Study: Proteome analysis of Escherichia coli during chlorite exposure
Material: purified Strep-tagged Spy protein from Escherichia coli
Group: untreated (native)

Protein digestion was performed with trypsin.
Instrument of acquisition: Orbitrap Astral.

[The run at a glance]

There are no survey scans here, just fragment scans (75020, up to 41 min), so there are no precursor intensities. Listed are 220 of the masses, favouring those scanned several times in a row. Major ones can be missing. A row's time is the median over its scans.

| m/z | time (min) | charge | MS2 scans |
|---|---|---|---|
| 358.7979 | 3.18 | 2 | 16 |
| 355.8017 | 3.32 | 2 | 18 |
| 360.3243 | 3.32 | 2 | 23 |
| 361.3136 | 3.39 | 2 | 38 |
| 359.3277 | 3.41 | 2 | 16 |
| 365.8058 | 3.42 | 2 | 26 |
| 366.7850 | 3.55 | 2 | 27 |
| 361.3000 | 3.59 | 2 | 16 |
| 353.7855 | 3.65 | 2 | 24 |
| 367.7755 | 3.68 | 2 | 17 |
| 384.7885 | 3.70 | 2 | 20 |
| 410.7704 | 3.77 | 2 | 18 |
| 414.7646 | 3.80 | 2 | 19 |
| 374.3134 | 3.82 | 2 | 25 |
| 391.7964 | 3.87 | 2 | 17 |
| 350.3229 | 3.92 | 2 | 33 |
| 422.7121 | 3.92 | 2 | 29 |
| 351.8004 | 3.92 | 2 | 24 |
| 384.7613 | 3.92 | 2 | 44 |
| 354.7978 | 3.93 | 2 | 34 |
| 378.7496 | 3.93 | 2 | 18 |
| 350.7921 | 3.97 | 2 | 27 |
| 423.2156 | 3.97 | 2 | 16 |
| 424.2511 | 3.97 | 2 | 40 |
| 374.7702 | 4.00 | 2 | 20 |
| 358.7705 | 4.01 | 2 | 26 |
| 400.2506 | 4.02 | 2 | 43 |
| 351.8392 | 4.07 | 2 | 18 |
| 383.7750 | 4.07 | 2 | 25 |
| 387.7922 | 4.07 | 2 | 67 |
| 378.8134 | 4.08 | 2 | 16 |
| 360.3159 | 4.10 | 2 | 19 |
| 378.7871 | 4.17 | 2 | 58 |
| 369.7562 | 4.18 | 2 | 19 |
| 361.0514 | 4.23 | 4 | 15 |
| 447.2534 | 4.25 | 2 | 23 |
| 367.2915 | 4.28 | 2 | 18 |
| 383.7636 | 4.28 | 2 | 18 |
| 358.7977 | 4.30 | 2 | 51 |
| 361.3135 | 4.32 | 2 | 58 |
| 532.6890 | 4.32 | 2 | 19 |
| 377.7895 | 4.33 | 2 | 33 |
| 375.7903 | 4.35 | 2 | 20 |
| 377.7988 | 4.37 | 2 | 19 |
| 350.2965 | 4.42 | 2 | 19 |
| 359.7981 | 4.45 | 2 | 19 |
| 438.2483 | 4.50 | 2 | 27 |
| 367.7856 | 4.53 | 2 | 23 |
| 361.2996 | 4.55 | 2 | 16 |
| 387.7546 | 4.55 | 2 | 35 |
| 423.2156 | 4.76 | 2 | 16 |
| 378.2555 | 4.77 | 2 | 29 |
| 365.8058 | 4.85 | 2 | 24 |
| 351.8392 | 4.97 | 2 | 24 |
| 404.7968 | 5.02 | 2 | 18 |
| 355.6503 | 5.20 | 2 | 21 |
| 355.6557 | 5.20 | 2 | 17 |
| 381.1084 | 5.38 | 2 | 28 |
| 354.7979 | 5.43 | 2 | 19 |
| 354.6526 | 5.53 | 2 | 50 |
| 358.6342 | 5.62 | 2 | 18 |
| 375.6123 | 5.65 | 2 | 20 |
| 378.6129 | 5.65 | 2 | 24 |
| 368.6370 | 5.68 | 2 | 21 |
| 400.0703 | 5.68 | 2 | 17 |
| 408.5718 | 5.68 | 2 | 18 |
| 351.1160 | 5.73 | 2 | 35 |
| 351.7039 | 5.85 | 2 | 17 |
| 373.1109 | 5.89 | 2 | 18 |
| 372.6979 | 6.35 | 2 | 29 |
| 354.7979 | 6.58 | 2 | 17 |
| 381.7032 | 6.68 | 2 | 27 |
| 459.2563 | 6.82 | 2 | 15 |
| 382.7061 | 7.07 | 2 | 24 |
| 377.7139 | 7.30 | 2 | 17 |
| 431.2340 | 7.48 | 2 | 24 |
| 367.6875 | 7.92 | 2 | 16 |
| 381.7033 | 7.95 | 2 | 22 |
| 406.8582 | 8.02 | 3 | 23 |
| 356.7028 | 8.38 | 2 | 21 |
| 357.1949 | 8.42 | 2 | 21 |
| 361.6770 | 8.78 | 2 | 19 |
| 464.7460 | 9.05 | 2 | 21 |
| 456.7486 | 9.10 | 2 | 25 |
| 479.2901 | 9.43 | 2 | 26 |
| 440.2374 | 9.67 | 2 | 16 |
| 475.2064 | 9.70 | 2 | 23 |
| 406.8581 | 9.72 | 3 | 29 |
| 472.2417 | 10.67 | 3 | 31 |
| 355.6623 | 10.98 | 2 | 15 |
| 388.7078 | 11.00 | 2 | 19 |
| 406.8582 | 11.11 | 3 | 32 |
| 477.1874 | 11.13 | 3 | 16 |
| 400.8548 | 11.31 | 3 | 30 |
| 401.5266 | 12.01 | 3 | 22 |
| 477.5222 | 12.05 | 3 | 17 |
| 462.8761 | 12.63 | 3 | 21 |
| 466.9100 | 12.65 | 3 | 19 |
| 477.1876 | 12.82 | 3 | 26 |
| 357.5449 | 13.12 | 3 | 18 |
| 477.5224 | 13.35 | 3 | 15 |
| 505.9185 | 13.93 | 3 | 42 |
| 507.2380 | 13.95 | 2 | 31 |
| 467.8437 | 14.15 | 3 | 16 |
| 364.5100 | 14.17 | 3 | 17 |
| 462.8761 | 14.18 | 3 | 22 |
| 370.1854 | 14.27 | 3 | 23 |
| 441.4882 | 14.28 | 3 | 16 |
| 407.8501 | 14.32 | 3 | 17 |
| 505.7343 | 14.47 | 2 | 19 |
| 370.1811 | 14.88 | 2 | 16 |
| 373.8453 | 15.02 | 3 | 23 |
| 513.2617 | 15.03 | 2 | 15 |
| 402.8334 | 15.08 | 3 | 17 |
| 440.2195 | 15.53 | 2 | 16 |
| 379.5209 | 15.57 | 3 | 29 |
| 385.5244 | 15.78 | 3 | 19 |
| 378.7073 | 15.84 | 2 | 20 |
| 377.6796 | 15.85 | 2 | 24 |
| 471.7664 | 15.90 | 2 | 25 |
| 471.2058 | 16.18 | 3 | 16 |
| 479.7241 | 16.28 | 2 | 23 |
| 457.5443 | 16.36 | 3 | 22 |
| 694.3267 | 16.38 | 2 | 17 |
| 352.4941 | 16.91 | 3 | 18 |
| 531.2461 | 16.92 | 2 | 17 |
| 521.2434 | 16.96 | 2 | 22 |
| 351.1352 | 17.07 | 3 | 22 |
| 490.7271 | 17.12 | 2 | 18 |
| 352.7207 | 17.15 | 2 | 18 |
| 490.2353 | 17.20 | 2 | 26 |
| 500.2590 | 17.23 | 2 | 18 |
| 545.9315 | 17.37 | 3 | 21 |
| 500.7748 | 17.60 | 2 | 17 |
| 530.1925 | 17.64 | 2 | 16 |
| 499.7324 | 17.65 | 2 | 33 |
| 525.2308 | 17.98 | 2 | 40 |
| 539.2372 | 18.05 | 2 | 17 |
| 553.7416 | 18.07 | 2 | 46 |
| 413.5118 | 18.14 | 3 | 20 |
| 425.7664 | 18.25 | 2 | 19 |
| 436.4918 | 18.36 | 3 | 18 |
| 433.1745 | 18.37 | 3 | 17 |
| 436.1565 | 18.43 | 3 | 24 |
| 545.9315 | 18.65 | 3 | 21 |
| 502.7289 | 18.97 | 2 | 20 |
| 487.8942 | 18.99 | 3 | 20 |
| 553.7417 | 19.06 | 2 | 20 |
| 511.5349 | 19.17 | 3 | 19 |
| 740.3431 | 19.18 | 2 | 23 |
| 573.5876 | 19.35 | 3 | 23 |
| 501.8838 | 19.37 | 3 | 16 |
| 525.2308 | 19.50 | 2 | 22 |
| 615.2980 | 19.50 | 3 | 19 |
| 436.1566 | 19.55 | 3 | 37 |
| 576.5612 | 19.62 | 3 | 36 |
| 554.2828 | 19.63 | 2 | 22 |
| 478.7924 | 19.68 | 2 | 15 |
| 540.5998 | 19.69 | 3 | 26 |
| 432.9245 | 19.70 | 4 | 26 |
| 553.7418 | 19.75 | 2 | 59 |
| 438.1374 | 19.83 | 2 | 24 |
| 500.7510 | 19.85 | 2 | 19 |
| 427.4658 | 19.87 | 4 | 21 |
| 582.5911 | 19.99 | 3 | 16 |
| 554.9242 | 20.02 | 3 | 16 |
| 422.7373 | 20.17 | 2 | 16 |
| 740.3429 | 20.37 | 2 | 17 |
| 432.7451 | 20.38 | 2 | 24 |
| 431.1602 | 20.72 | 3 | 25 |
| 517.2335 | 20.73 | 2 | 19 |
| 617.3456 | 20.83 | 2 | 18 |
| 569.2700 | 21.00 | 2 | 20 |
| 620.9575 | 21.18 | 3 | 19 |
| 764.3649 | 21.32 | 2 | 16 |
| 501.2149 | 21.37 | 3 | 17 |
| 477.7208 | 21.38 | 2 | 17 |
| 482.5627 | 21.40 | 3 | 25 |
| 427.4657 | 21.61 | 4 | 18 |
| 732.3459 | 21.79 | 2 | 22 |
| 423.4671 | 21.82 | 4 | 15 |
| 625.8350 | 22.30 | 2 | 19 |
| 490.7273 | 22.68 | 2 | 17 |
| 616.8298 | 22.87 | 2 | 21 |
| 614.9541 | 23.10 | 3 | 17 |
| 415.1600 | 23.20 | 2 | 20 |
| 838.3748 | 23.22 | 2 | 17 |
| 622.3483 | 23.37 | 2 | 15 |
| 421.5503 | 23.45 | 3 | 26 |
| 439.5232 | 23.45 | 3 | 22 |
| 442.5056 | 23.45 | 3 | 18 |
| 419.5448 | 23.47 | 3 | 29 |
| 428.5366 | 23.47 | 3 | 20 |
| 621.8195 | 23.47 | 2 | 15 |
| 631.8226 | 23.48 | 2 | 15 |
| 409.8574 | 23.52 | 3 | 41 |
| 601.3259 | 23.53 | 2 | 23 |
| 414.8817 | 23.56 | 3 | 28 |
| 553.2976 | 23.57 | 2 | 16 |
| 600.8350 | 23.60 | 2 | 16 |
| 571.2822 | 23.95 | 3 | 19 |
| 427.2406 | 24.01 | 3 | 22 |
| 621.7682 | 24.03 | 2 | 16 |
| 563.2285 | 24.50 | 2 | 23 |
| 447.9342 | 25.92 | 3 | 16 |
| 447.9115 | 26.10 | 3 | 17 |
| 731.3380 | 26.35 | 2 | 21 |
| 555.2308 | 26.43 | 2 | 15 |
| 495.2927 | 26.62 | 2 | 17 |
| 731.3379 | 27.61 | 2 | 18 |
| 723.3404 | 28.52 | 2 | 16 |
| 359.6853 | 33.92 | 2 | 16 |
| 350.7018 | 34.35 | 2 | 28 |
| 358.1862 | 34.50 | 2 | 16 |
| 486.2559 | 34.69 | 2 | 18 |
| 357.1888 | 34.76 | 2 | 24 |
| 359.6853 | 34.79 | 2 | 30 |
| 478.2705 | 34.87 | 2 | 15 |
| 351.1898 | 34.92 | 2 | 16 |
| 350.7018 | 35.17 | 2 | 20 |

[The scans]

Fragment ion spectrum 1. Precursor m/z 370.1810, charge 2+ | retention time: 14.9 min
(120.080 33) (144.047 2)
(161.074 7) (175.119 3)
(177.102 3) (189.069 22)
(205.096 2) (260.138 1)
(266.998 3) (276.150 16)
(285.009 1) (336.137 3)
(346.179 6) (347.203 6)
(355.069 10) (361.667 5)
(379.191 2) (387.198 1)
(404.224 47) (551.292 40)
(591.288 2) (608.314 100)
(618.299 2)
Peak labels: y1 +R at 175.119, y3 +AT at 347.203, y4 +G at 404.224, y5 +F at 551.292, y5²⁺ at 276.150, y6 +G at 608.314, b2 +MG at 189.069, b3 +F at 336.137, y4-NH3 at 387.198, y6-NH3 at 591.288, a2 at 161.074, precursor-NH3²⁺ at 361.667, GF-CO internal at 177.102, GF internal at 205.096, imm F at 120.080
Plausible peptides:
1. MGFGATR (99%)
Source protein: Small ribosomal subunit protein uS4 (rpsD, P0A7W0)

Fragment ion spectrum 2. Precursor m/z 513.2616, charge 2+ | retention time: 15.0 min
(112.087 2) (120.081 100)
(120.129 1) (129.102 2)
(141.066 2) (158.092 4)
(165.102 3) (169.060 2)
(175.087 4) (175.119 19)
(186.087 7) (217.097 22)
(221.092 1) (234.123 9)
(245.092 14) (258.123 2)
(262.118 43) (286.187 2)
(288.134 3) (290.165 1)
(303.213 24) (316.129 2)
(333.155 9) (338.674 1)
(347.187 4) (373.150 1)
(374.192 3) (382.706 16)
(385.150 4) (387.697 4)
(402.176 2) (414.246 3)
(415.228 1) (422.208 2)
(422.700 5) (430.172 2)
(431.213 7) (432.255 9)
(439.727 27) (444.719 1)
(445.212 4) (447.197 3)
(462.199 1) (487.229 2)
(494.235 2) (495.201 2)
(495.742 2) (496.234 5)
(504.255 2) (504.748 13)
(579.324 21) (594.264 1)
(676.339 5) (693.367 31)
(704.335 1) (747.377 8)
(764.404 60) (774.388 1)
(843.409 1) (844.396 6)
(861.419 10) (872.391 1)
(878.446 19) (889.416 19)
Peak labels: y1 +R at 175.119, y2 +K at 303.213, y5 +M(+15.99)KD at 693.367, y5²⁺ at 347.187, y6 +A at 764.404, y6²⁺ at 382.706, y7 +N at 878.446, y7²⁺ at 439.727, b2 +FN at 262.118, b3 +A at 333.155, y1-NH3 at 158.092, y2-NH3 at 286.187, y5-NH3 at 676.339, y5-NH3²⁺ at 338.674, y6-NH3 at 747.377, y6-NH3²⁺ at 374.192, y7-NH3 at 861.419, y7-NH3²⁺ at 431.213, b2-NH3 at 245.092, b3-NH3 at 316.129, a2 at 234.123, precursor-H2O²⁺ at 504.255, precursor-NH3²⁺ at 504.748, NA internal at 186.087, AM(+15.99)KD internal at 462.199, imm R-NH3 at 112.087, imm F at 120.081
Plausible peptides:
1. FNAM(+15.99)KDKR (95%)
Source protein: Tail-specific protease (prc, P23865)

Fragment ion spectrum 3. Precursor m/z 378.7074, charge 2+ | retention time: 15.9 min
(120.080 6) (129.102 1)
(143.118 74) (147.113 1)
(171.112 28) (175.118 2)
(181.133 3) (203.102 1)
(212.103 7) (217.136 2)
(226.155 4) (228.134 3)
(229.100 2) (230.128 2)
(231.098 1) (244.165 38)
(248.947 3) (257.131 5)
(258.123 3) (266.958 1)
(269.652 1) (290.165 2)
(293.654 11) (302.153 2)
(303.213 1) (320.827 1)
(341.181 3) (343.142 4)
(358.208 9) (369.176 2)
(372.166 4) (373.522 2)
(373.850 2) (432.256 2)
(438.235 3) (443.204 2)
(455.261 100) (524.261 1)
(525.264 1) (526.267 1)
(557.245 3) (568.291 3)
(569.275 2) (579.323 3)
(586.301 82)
Peak labels: y1 +K at 147.113, y2 +P at 244.165, y3 +N at 358.208, y4 +P at 455.261, y4²⁺ at 228.134, y5 +M at 586.301, y5²⁺ at 293.654, b2 +GL at 171.112, b3 +M at 302.153, y1-H2O at 129.102, y2-H2O at 226.155, y3-NH3 at 341.181, y4-NH3 at 438.235, y5-NH3 at 569.275, a2 at 143.118, PN internal at 212.103, MP internal at 229.100, MPN internal at 343.142
Plausible peptides:
1. GLMPNPK (99%)
Source protein: Large ribosomal subunit protein uL1 (rplA, P0A7L2)

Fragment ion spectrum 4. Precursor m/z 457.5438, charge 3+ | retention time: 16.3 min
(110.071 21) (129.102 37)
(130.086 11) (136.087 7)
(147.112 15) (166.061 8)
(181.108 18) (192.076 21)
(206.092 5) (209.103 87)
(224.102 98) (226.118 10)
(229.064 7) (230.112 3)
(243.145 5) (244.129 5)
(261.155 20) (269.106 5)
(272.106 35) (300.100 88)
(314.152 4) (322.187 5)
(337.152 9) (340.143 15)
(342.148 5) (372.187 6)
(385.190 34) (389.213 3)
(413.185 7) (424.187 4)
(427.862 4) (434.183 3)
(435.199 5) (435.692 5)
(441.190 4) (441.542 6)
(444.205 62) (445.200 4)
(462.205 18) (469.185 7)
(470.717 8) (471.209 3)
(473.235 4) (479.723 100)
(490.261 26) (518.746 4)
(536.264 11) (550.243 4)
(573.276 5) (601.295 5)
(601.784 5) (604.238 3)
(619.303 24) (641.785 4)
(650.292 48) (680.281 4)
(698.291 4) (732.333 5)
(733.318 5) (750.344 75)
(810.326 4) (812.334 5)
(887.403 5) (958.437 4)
Peak labels: y1 +K at 147.112, y2 +N at 261.155, y3 +Q at 389.213, y4 +T at 490.261, y5 +E at 619.303, y6 +M at 750.344, y7 +H at 887.403, y7²⁺ at 444.205, y8 +A at 958.437, y8²⁺ at 479.723, y9²⁺ +L at 536.264, y10²⁺ +M at 601.784, y11²⁺ +N(-17.03) at 650.292, b3 +AN(-17.03)M at 300.100, b4 +L at 413.185, y1-H2O at 129.102, y1-NH3 at 130.086, y2-H2O at 243.145, y2-NH3 at 244.129, y3-NH3 at 372.187, y4-NH3 at 473.235, y5-H2O at 601.295, y6-H2O at 732.333, y6-NH3 at 733.318, y7-H2O²⁺ at 435.199, y7-NH3²⁺ at 435.692, y8-H2O²⁺ at 470.717, y8-NH3²⁺ at 471.209, y11-NH3²⁺ at 641.785, a3 at 272.106, a4 at 385.190, AH-CO internal at 181.108, AH internal at 209.103, N(-17.03)M internal at 229.064, TQ internal at 230.112, HM internal at 269.106, LAH internal at 322.187, AHM internal at 340.143, N(-17.03)ML internal at 342.148, AHME internal at 469.185, imm H at 110.071
Plausible peptides:
1. AN(-17.03)MLAHMETQNK (75%)
2. something else (25%)
Source protein: Periplasmic chaperone Spy (spy, P77754), if the peptide is right

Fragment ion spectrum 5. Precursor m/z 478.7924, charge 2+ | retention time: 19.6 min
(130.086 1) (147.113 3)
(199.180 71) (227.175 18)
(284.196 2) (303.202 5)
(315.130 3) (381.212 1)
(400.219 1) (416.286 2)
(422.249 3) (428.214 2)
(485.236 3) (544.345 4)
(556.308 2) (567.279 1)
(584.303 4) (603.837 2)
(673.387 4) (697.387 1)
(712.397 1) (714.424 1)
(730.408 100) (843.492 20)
Peak labels: y1 +K at 147.113, y3 +GV at 303.202, y4 +L at 416.286, y5 +Q at 544.345, y6 +E at 673.387, y7 +G at 730.408, y8 +I at 843.492, y8²⁺ at 422.249, b2 +II at 227.175, b3 +G at 284.196, y1-NH3 at 130.086, y7-H2O at 712.397, a2 at 199.180, GEQ internal at 315.130, IGEQ internal at 428.214
Plausible peptides:
1. IIGEQLGVK (99%)
Source protein: Acyl carrier protein (acpP, P0A6B0)

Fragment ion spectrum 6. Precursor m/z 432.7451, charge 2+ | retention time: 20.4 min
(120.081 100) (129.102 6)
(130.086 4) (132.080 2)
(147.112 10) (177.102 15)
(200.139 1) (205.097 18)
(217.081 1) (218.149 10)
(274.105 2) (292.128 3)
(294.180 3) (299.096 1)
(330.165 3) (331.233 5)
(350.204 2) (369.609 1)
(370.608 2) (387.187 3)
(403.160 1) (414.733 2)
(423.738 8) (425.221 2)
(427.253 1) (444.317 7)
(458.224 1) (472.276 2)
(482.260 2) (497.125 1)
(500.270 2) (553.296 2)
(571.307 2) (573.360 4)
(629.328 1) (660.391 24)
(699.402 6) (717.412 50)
Peak labels: y1 +K at 147.112, y2 +A at 218.149, y3 +L at 331.233, y4 +L at 444.317, y5 +E at 573.360, y6 +S at 660.391, y7 +G at 717.412, b2 +FG at 205.097, b3 +S at 292.128, y1-H2O at 129.102, y1-NH3 at 130.086, y2-H2O at 200.139, y7-H2O at 699.402, y7-H2O²⁺ at 350.204, b4-H2O at 403.160, b6-H2O at 629.328, a2 at 177.102, precursor-H2O²⁺ at 423.738, SE internal at 217.081, GSE internal at 274.105, SEL internal at 330.165, GSEL internal at 387.187, ELLA internal at 427.253, imm F at 120.081
Plausible peptides:
1. FGSELLAK (99%)
Source protein: Small ribosomal subunit protein uS7 (rpsG, P66607)

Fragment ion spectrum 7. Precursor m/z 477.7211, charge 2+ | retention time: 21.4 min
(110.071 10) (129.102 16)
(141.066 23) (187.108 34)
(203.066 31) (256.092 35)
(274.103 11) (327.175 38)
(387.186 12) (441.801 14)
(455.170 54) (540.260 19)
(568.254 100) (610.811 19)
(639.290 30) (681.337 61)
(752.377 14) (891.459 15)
Peak labels: y4 at 568.254, y5 +L at 681.337, b3 +ESG at 274.103, b4 +L at 387.186, b3-H2O at 256.092
Plausible peptides:
1. ESGLFDMR (90%)
Source protein: 4-hydroxy-tetrahydrodipicolinate reductase (dapB, P04036)

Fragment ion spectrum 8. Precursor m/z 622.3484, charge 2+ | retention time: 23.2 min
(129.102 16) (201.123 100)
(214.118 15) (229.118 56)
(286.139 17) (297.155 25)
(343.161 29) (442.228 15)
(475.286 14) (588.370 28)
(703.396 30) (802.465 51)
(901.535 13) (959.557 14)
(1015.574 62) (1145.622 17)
Peak labels: y4 at 475.286, y5 +L at 588.370, y6 +D at 703.396, y7 +V at 802.465, y8 +V at 901.535, y10 +GG at 1015.574, b2 +VE at 229.118, b3 +G at 286.139, b4 +G at 343.161, b5 +V at 442.228, y1-H2O at 129.102, a2 at 201.123, GGV internal at 214.118
Plausible peptides:
1. VEGGVVDLNTLK (99%)
Source protein: Large ribosomal subunit protein uL15 (rplO, P02413)

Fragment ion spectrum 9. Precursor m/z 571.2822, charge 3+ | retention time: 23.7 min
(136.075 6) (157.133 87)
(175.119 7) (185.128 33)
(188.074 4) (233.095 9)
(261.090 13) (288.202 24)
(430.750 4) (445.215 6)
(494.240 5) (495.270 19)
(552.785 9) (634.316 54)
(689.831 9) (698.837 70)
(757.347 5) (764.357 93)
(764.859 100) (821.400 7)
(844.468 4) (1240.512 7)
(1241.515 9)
Peak labels: y1 +R at 175.119, y2 +L at 288.202, y7²⁺ at 430.750, y8²⁺ +E at 495.270, y9²⁺ +D at 552.785, y10²⁺ +Y at 634.316, y11²⁺ +E at 698.837, y12²⁺ +M at 764.357, b2 +AL at 185.128, b4 +ME at 445.215, y11-H2O²⁺ at 689.831, a2 at 157.133, ME-CO internal at 233.095, ME internal at 261.090, imm Y at 136.075, y12²⁺ isotope at 764.859
Plausible peptides:
1. ALMEYDESLRSELR (99%)
Source protein: Small ribosomal subunit protein uS9 (rpsI, P0A7X5)

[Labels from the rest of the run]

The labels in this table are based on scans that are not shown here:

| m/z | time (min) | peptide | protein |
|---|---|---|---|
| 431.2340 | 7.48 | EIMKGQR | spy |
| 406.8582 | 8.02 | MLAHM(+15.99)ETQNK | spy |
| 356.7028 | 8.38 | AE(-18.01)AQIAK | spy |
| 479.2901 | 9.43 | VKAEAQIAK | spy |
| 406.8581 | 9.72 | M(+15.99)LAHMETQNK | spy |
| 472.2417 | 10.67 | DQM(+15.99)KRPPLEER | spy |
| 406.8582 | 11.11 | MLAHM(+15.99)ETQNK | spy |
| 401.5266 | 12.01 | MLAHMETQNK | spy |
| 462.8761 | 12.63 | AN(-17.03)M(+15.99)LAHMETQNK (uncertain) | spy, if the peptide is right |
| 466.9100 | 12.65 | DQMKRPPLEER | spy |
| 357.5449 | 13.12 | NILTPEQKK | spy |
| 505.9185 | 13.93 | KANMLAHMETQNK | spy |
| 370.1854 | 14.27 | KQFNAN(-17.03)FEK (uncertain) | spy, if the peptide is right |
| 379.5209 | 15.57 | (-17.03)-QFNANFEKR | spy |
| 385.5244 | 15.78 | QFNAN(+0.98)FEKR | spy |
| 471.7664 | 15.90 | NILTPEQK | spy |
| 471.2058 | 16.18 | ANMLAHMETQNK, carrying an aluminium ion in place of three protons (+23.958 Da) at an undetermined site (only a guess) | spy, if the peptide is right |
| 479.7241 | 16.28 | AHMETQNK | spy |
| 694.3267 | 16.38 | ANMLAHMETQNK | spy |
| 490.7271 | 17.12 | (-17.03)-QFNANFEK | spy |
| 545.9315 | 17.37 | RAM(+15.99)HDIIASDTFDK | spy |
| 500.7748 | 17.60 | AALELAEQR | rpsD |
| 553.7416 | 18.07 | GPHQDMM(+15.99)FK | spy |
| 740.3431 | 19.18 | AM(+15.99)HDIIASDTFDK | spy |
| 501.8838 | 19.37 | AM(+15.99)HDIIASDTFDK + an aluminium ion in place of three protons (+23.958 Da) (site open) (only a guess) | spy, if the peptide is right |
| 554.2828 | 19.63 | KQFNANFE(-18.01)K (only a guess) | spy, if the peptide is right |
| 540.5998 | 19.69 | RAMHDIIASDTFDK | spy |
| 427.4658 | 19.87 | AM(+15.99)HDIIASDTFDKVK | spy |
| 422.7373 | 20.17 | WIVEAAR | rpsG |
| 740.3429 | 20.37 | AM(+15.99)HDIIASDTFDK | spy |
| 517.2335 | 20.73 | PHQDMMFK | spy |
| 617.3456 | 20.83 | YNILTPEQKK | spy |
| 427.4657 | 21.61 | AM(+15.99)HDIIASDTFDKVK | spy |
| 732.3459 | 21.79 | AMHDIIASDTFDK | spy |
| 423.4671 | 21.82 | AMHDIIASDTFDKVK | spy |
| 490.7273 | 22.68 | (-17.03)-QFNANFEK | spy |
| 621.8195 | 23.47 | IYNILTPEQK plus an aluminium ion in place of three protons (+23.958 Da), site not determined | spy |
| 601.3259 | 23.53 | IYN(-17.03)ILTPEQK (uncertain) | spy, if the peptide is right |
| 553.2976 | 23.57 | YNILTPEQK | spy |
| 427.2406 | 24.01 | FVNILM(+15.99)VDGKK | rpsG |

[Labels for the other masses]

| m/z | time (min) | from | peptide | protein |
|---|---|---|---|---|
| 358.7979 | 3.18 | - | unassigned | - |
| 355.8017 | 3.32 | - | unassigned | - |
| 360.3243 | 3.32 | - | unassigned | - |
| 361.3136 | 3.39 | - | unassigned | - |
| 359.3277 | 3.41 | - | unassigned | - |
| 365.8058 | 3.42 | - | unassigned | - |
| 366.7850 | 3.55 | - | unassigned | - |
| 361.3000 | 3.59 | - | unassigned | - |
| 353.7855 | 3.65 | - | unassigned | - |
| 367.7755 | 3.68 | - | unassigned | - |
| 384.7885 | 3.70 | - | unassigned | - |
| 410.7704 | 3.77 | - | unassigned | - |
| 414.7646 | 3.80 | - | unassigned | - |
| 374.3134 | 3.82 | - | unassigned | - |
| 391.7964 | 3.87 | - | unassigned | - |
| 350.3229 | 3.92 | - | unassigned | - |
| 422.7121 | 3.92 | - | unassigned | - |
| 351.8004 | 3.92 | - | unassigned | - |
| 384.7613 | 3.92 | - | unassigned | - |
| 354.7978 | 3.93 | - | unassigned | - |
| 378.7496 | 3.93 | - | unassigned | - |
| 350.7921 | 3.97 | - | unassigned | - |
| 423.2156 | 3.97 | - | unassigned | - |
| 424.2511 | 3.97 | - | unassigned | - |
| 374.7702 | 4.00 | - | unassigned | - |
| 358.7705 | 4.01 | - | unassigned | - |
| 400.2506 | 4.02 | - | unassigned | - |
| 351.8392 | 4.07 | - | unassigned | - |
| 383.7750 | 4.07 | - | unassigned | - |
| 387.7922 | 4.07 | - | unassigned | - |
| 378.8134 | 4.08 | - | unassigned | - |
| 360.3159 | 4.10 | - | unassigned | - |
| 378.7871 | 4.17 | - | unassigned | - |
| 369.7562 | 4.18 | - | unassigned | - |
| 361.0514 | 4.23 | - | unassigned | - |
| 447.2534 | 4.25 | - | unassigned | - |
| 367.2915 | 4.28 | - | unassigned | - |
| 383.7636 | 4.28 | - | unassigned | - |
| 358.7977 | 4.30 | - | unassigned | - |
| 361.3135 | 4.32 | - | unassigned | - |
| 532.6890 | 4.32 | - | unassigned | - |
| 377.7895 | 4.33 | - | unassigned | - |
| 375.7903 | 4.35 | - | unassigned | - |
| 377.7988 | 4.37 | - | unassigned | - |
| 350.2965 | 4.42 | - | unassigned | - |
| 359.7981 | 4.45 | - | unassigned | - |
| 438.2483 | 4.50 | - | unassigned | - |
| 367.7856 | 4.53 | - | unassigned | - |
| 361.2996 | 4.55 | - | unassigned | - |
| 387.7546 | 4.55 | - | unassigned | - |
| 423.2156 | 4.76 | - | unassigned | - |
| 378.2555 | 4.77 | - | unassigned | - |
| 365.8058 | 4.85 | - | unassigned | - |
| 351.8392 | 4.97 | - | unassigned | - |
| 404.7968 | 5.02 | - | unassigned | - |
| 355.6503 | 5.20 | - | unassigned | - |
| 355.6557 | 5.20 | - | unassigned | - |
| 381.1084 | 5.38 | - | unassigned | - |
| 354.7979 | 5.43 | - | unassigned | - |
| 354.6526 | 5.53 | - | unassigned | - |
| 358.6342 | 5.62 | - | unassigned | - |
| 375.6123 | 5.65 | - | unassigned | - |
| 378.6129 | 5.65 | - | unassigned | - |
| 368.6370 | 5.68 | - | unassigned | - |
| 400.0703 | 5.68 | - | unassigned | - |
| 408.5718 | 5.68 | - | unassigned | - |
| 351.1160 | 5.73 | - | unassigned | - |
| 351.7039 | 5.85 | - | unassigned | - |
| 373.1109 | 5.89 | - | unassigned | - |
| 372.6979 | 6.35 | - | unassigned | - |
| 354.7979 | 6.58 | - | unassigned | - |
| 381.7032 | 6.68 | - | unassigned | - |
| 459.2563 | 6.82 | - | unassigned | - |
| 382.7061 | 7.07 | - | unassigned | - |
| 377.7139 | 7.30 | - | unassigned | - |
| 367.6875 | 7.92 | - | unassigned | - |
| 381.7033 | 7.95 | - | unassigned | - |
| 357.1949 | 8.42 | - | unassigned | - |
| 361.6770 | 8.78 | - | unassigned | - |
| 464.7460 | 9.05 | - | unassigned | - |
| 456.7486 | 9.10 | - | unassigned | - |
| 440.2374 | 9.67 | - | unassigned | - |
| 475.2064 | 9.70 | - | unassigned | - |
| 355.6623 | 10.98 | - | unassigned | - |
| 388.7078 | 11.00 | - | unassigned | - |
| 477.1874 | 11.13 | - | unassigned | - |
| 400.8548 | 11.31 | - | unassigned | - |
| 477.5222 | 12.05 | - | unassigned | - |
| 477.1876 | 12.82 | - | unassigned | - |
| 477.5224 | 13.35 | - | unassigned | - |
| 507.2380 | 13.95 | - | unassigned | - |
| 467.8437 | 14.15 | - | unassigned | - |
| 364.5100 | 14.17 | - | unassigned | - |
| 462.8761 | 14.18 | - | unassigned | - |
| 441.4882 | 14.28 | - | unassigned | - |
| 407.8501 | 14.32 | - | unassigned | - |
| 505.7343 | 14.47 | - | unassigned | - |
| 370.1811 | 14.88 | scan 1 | MGFGATR | rpsD |
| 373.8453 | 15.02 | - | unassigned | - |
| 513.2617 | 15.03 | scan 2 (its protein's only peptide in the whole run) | FNAM(+15.99)KDKR | prc (rests on one peptide) |
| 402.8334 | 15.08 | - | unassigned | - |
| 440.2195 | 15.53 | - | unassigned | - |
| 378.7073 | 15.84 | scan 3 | GLMPNPK | rplA |
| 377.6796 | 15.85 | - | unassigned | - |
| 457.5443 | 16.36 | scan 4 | AN(-17.03)MLAHMETQNK (uncertain) | spy, if the peptide is right |
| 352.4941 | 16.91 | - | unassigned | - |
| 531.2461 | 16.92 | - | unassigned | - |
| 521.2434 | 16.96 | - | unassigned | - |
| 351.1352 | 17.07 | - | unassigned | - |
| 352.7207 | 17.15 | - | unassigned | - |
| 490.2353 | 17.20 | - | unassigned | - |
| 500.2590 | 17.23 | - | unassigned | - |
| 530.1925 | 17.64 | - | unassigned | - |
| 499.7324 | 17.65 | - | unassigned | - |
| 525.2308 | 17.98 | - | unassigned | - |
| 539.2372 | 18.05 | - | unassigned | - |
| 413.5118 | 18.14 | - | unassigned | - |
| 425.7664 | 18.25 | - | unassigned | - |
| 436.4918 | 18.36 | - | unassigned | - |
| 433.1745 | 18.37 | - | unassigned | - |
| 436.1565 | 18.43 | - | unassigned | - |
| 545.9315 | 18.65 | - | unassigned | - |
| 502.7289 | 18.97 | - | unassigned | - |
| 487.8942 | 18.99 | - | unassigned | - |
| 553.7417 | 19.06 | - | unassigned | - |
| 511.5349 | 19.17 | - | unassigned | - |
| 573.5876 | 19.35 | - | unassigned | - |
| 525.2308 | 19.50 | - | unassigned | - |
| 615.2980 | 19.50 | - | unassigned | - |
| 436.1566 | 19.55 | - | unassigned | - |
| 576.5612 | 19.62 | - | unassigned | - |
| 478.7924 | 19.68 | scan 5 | IIGEQLGVK | acpP |
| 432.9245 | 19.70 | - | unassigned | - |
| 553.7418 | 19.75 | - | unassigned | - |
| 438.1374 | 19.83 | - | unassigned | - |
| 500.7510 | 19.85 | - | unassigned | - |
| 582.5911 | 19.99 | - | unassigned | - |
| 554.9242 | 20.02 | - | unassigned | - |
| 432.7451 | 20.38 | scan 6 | FGSELLAK | rpsG |
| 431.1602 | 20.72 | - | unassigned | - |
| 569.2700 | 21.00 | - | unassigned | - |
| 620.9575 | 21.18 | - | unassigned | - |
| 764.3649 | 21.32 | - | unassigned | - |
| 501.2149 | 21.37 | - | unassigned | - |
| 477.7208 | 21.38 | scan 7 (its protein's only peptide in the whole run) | ESGLFDMR | dapB (rests on one peptide) |
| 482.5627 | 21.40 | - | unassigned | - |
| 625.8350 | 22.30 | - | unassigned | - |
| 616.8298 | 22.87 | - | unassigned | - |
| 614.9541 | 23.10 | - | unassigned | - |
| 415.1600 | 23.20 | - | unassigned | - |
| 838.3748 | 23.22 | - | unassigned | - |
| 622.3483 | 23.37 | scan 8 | VEGGVVDLNTLK | rplO |
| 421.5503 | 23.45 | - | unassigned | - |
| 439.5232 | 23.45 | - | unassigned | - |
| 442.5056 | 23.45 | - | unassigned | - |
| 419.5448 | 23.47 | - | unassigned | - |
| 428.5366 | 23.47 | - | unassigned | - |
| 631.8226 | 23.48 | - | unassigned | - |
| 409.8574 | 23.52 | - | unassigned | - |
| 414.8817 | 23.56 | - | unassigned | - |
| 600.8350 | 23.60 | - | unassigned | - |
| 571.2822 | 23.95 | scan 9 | ALMEYDESLRSELR | rpsI |
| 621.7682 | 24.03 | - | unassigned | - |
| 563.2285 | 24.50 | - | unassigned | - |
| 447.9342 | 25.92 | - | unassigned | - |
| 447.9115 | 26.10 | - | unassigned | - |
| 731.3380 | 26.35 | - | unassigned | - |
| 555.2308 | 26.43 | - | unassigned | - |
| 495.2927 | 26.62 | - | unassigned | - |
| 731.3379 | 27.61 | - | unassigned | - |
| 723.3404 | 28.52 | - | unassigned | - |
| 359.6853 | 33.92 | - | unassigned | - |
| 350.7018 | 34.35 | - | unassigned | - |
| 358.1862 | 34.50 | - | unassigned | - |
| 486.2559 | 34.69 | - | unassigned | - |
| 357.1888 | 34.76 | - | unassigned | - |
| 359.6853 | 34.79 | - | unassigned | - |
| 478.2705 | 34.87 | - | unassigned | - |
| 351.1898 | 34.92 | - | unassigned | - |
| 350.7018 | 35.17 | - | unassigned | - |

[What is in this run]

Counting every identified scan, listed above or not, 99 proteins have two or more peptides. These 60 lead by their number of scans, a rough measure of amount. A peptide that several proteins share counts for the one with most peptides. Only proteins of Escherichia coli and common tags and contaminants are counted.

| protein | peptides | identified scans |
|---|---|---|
| Periplasmic chaperone Spy (spy, P77754) | 66 | 2153 |
| Small ribosomal subunit protein uS4 (rpsD, P0A7W0) | 17 | 106 |
| Dihydrolipoyllysine-residue acetyltransferase component of pyruvate dehydrogenase complex (aceF, P06959) | 37 | 98 |
| Small ribosomal subunit protein uS3 (rpsC, P0A7V5) | 25 | 82 |
| Chaperone protein DnaK (dnaK, P0A6Z0) | 31 | 81 |
| Small ribosomal subunit protein uS7 (rpsG, P66607) | 21 | 73 |
| Small ribosomal subunit protein uS9 (rpsI, P0A7X5) | 14 | 62 |
| Dihydrolipoyl dehydrogenase (lpdA, P0A9P2) | 26 | 61 |
| Small ribosomal subunit protein uS13 (rpsM, P0A7T1) | 15 | 57 |
| Small ribosomal subunit protein uS5 (rpsE, P0A7W3) | 12 | 55 |
| Large ribosomal subunit protein uL1 (rplA, P0A7L2) | 12 | 53 |
| Dihydrolipoyllysine-residue succinyltransferase component of 2-oxoglutarate dehydrogenase complex (sucB, P0AFG7) | 16 | 45 |
| Large ribosomal subunit protein uL2 (rplB, P60424) | 12 | 45 |
| Large ribosomal subunit protein uL3 (rplC, P60440) | 12 | 41 |
| Large ribosomal subunit protein bL17 (rplQ, P0AG46) | 10 | 37 |
| Large ribosomal subunit protein bL20 (rplT, P0A7L5) | 8 | 35 |
| Small ribosomal subunit protein uS14 (rpsN, P0AG61) | 10 | 34 |
| Large ribosomal subunit protein uL24 (rplX, P60625) | 9 | 33 |
| Small ribosomal subunit protein bS6 (rpsF, P0A4D1) | 5 | 31 |
| Small ribosomal subunit protein bS1 (rpsA, P0AG69) | 12 | 29 |
| Ribosomal large subunit pseudouridine synthase B (rluB, Q8X4Q8) | 11 | 28 |
| Small ribosomal subunit protein bS20 (rpsT, P0A7U9) | 7 | 28 |
| Large ribosomal subunit protein uL23 (rplW, P0ADZ2) | 6 | 24 |
| Large ribosomal subunit protein uL15 (rplO, P02413) | 9 | 22 |
| Large ribosomal subunit protein bL19 (rplS, P0A7K8) | 7 | 22 |
| Large ribosomal subunit protein uL18 (rplR, P0C020) | 8 | 21 |
| Tryptophanase (tnaA, P0A853) | 11 | 20 |
| Large ribosomal subunit protein uL13 (rplM, P0AA12) | 10 | 20 |
| GTPase ObgE/CgtA (obgE, P42641) | 8 | 20 |
| Large ribosomal subunit protein bL21 (rplU, P0AG49) | 6 | 20 |
| Small ribosomal subunit protein uS8 (rpsH, P0A7W9) | 5 | 19 |
| Large ribosomal subunit protein bL9 (rplI, P0A7R3) | 9 | 18 |
| Large ribosomal subunit protein uL22 (rplV, P61177) | 8 | 17 |
| Albumin (ALB, P02769, Bos taurus), a common contaminant | 7 | 17 |
| Trypsin (P00761, Sus scrofa), a common contaminant | 4 | 17 |
| Ribosomal large subunit pseudouridine synthase C (rluC, P0AA39) | 9 | 15 |
| Transcription termination factor Rho (rho, P0AG32) | 7 | 15 |
| Small ribosomal subunit protein uS15 (rpsO, P0ADZ4) | 5 | 15 |
| Large ribosomal subunit protein uL6 (rplF, P0AG57) | 6 | 14 |
| Small ribosomal subunit protein bS18 (rpsR, P0A7T9) | 5 | 14 |
| Ribonuclease R (rnr, P21499) | 8 | 13 |
| Small ribosomal subunit protein uS11 (rpsK, P0A7S1) | 6 | 13 |
| ATP-dependent RNA helicase SrmB (srmB, P21507) | 6 | 13 |
| Small ribosomal subunit protein bS21 (rpsU, P68681) | 3 | 13 |
| DNA-directed RNA polymerase subunit beta' (rpoC, P0A8T8) | 10 | 12 |
| Small ribosomal subunit protein uS19 (rpsS, P0A7U5) | 3 | 12 |
| Pyruvate dehydrogenase E1 component (aceE, P0AFG9) | 9 | 11 |
| DNA-directed RNA polymerase subunit alpha (rpoA, P0A7Z6) | 4 | 11 |
| DNA-directed RNA polymerase subunit beta (rpoB, P0A8V4) | 8 | 10 |
| Small ribosomal subunit protein uS10 (rpsJ, P0A7R7) | 5 | 10 |
| Acyl carrier protein (acpP, P0A6B0) | 4 | 10 |
| Large ribosomal subunit protein uL5 (rplE, P62401) | 4 | 10 |
| SsrA-binding protein (smpB, P0A834) | 3 | 10 |
| Large ribosomal subunit protein uL14 (rplN, P0ADY5) | 4 | 9 |
| Large ribosomal subunit protein uL4 (rplD, P60725) | 4 | 8 |
| Integration host factor subunit beta (ihfB, P0A6Y3) | 4 | 8 |
| Glutamate/gamma-aminobutyrate antiporter (gadC, P63235) | 4 | 8 |
| Small ribosomal subunit protein uS12 (rpsL, P0A7S5) | 3 | 8 |
| Ribonuclease E (rne, P21513) | 3 | 8 |
| Small ribosomal subunit protein uS17 (rpsQ, P0AG65) | 2 | 8 |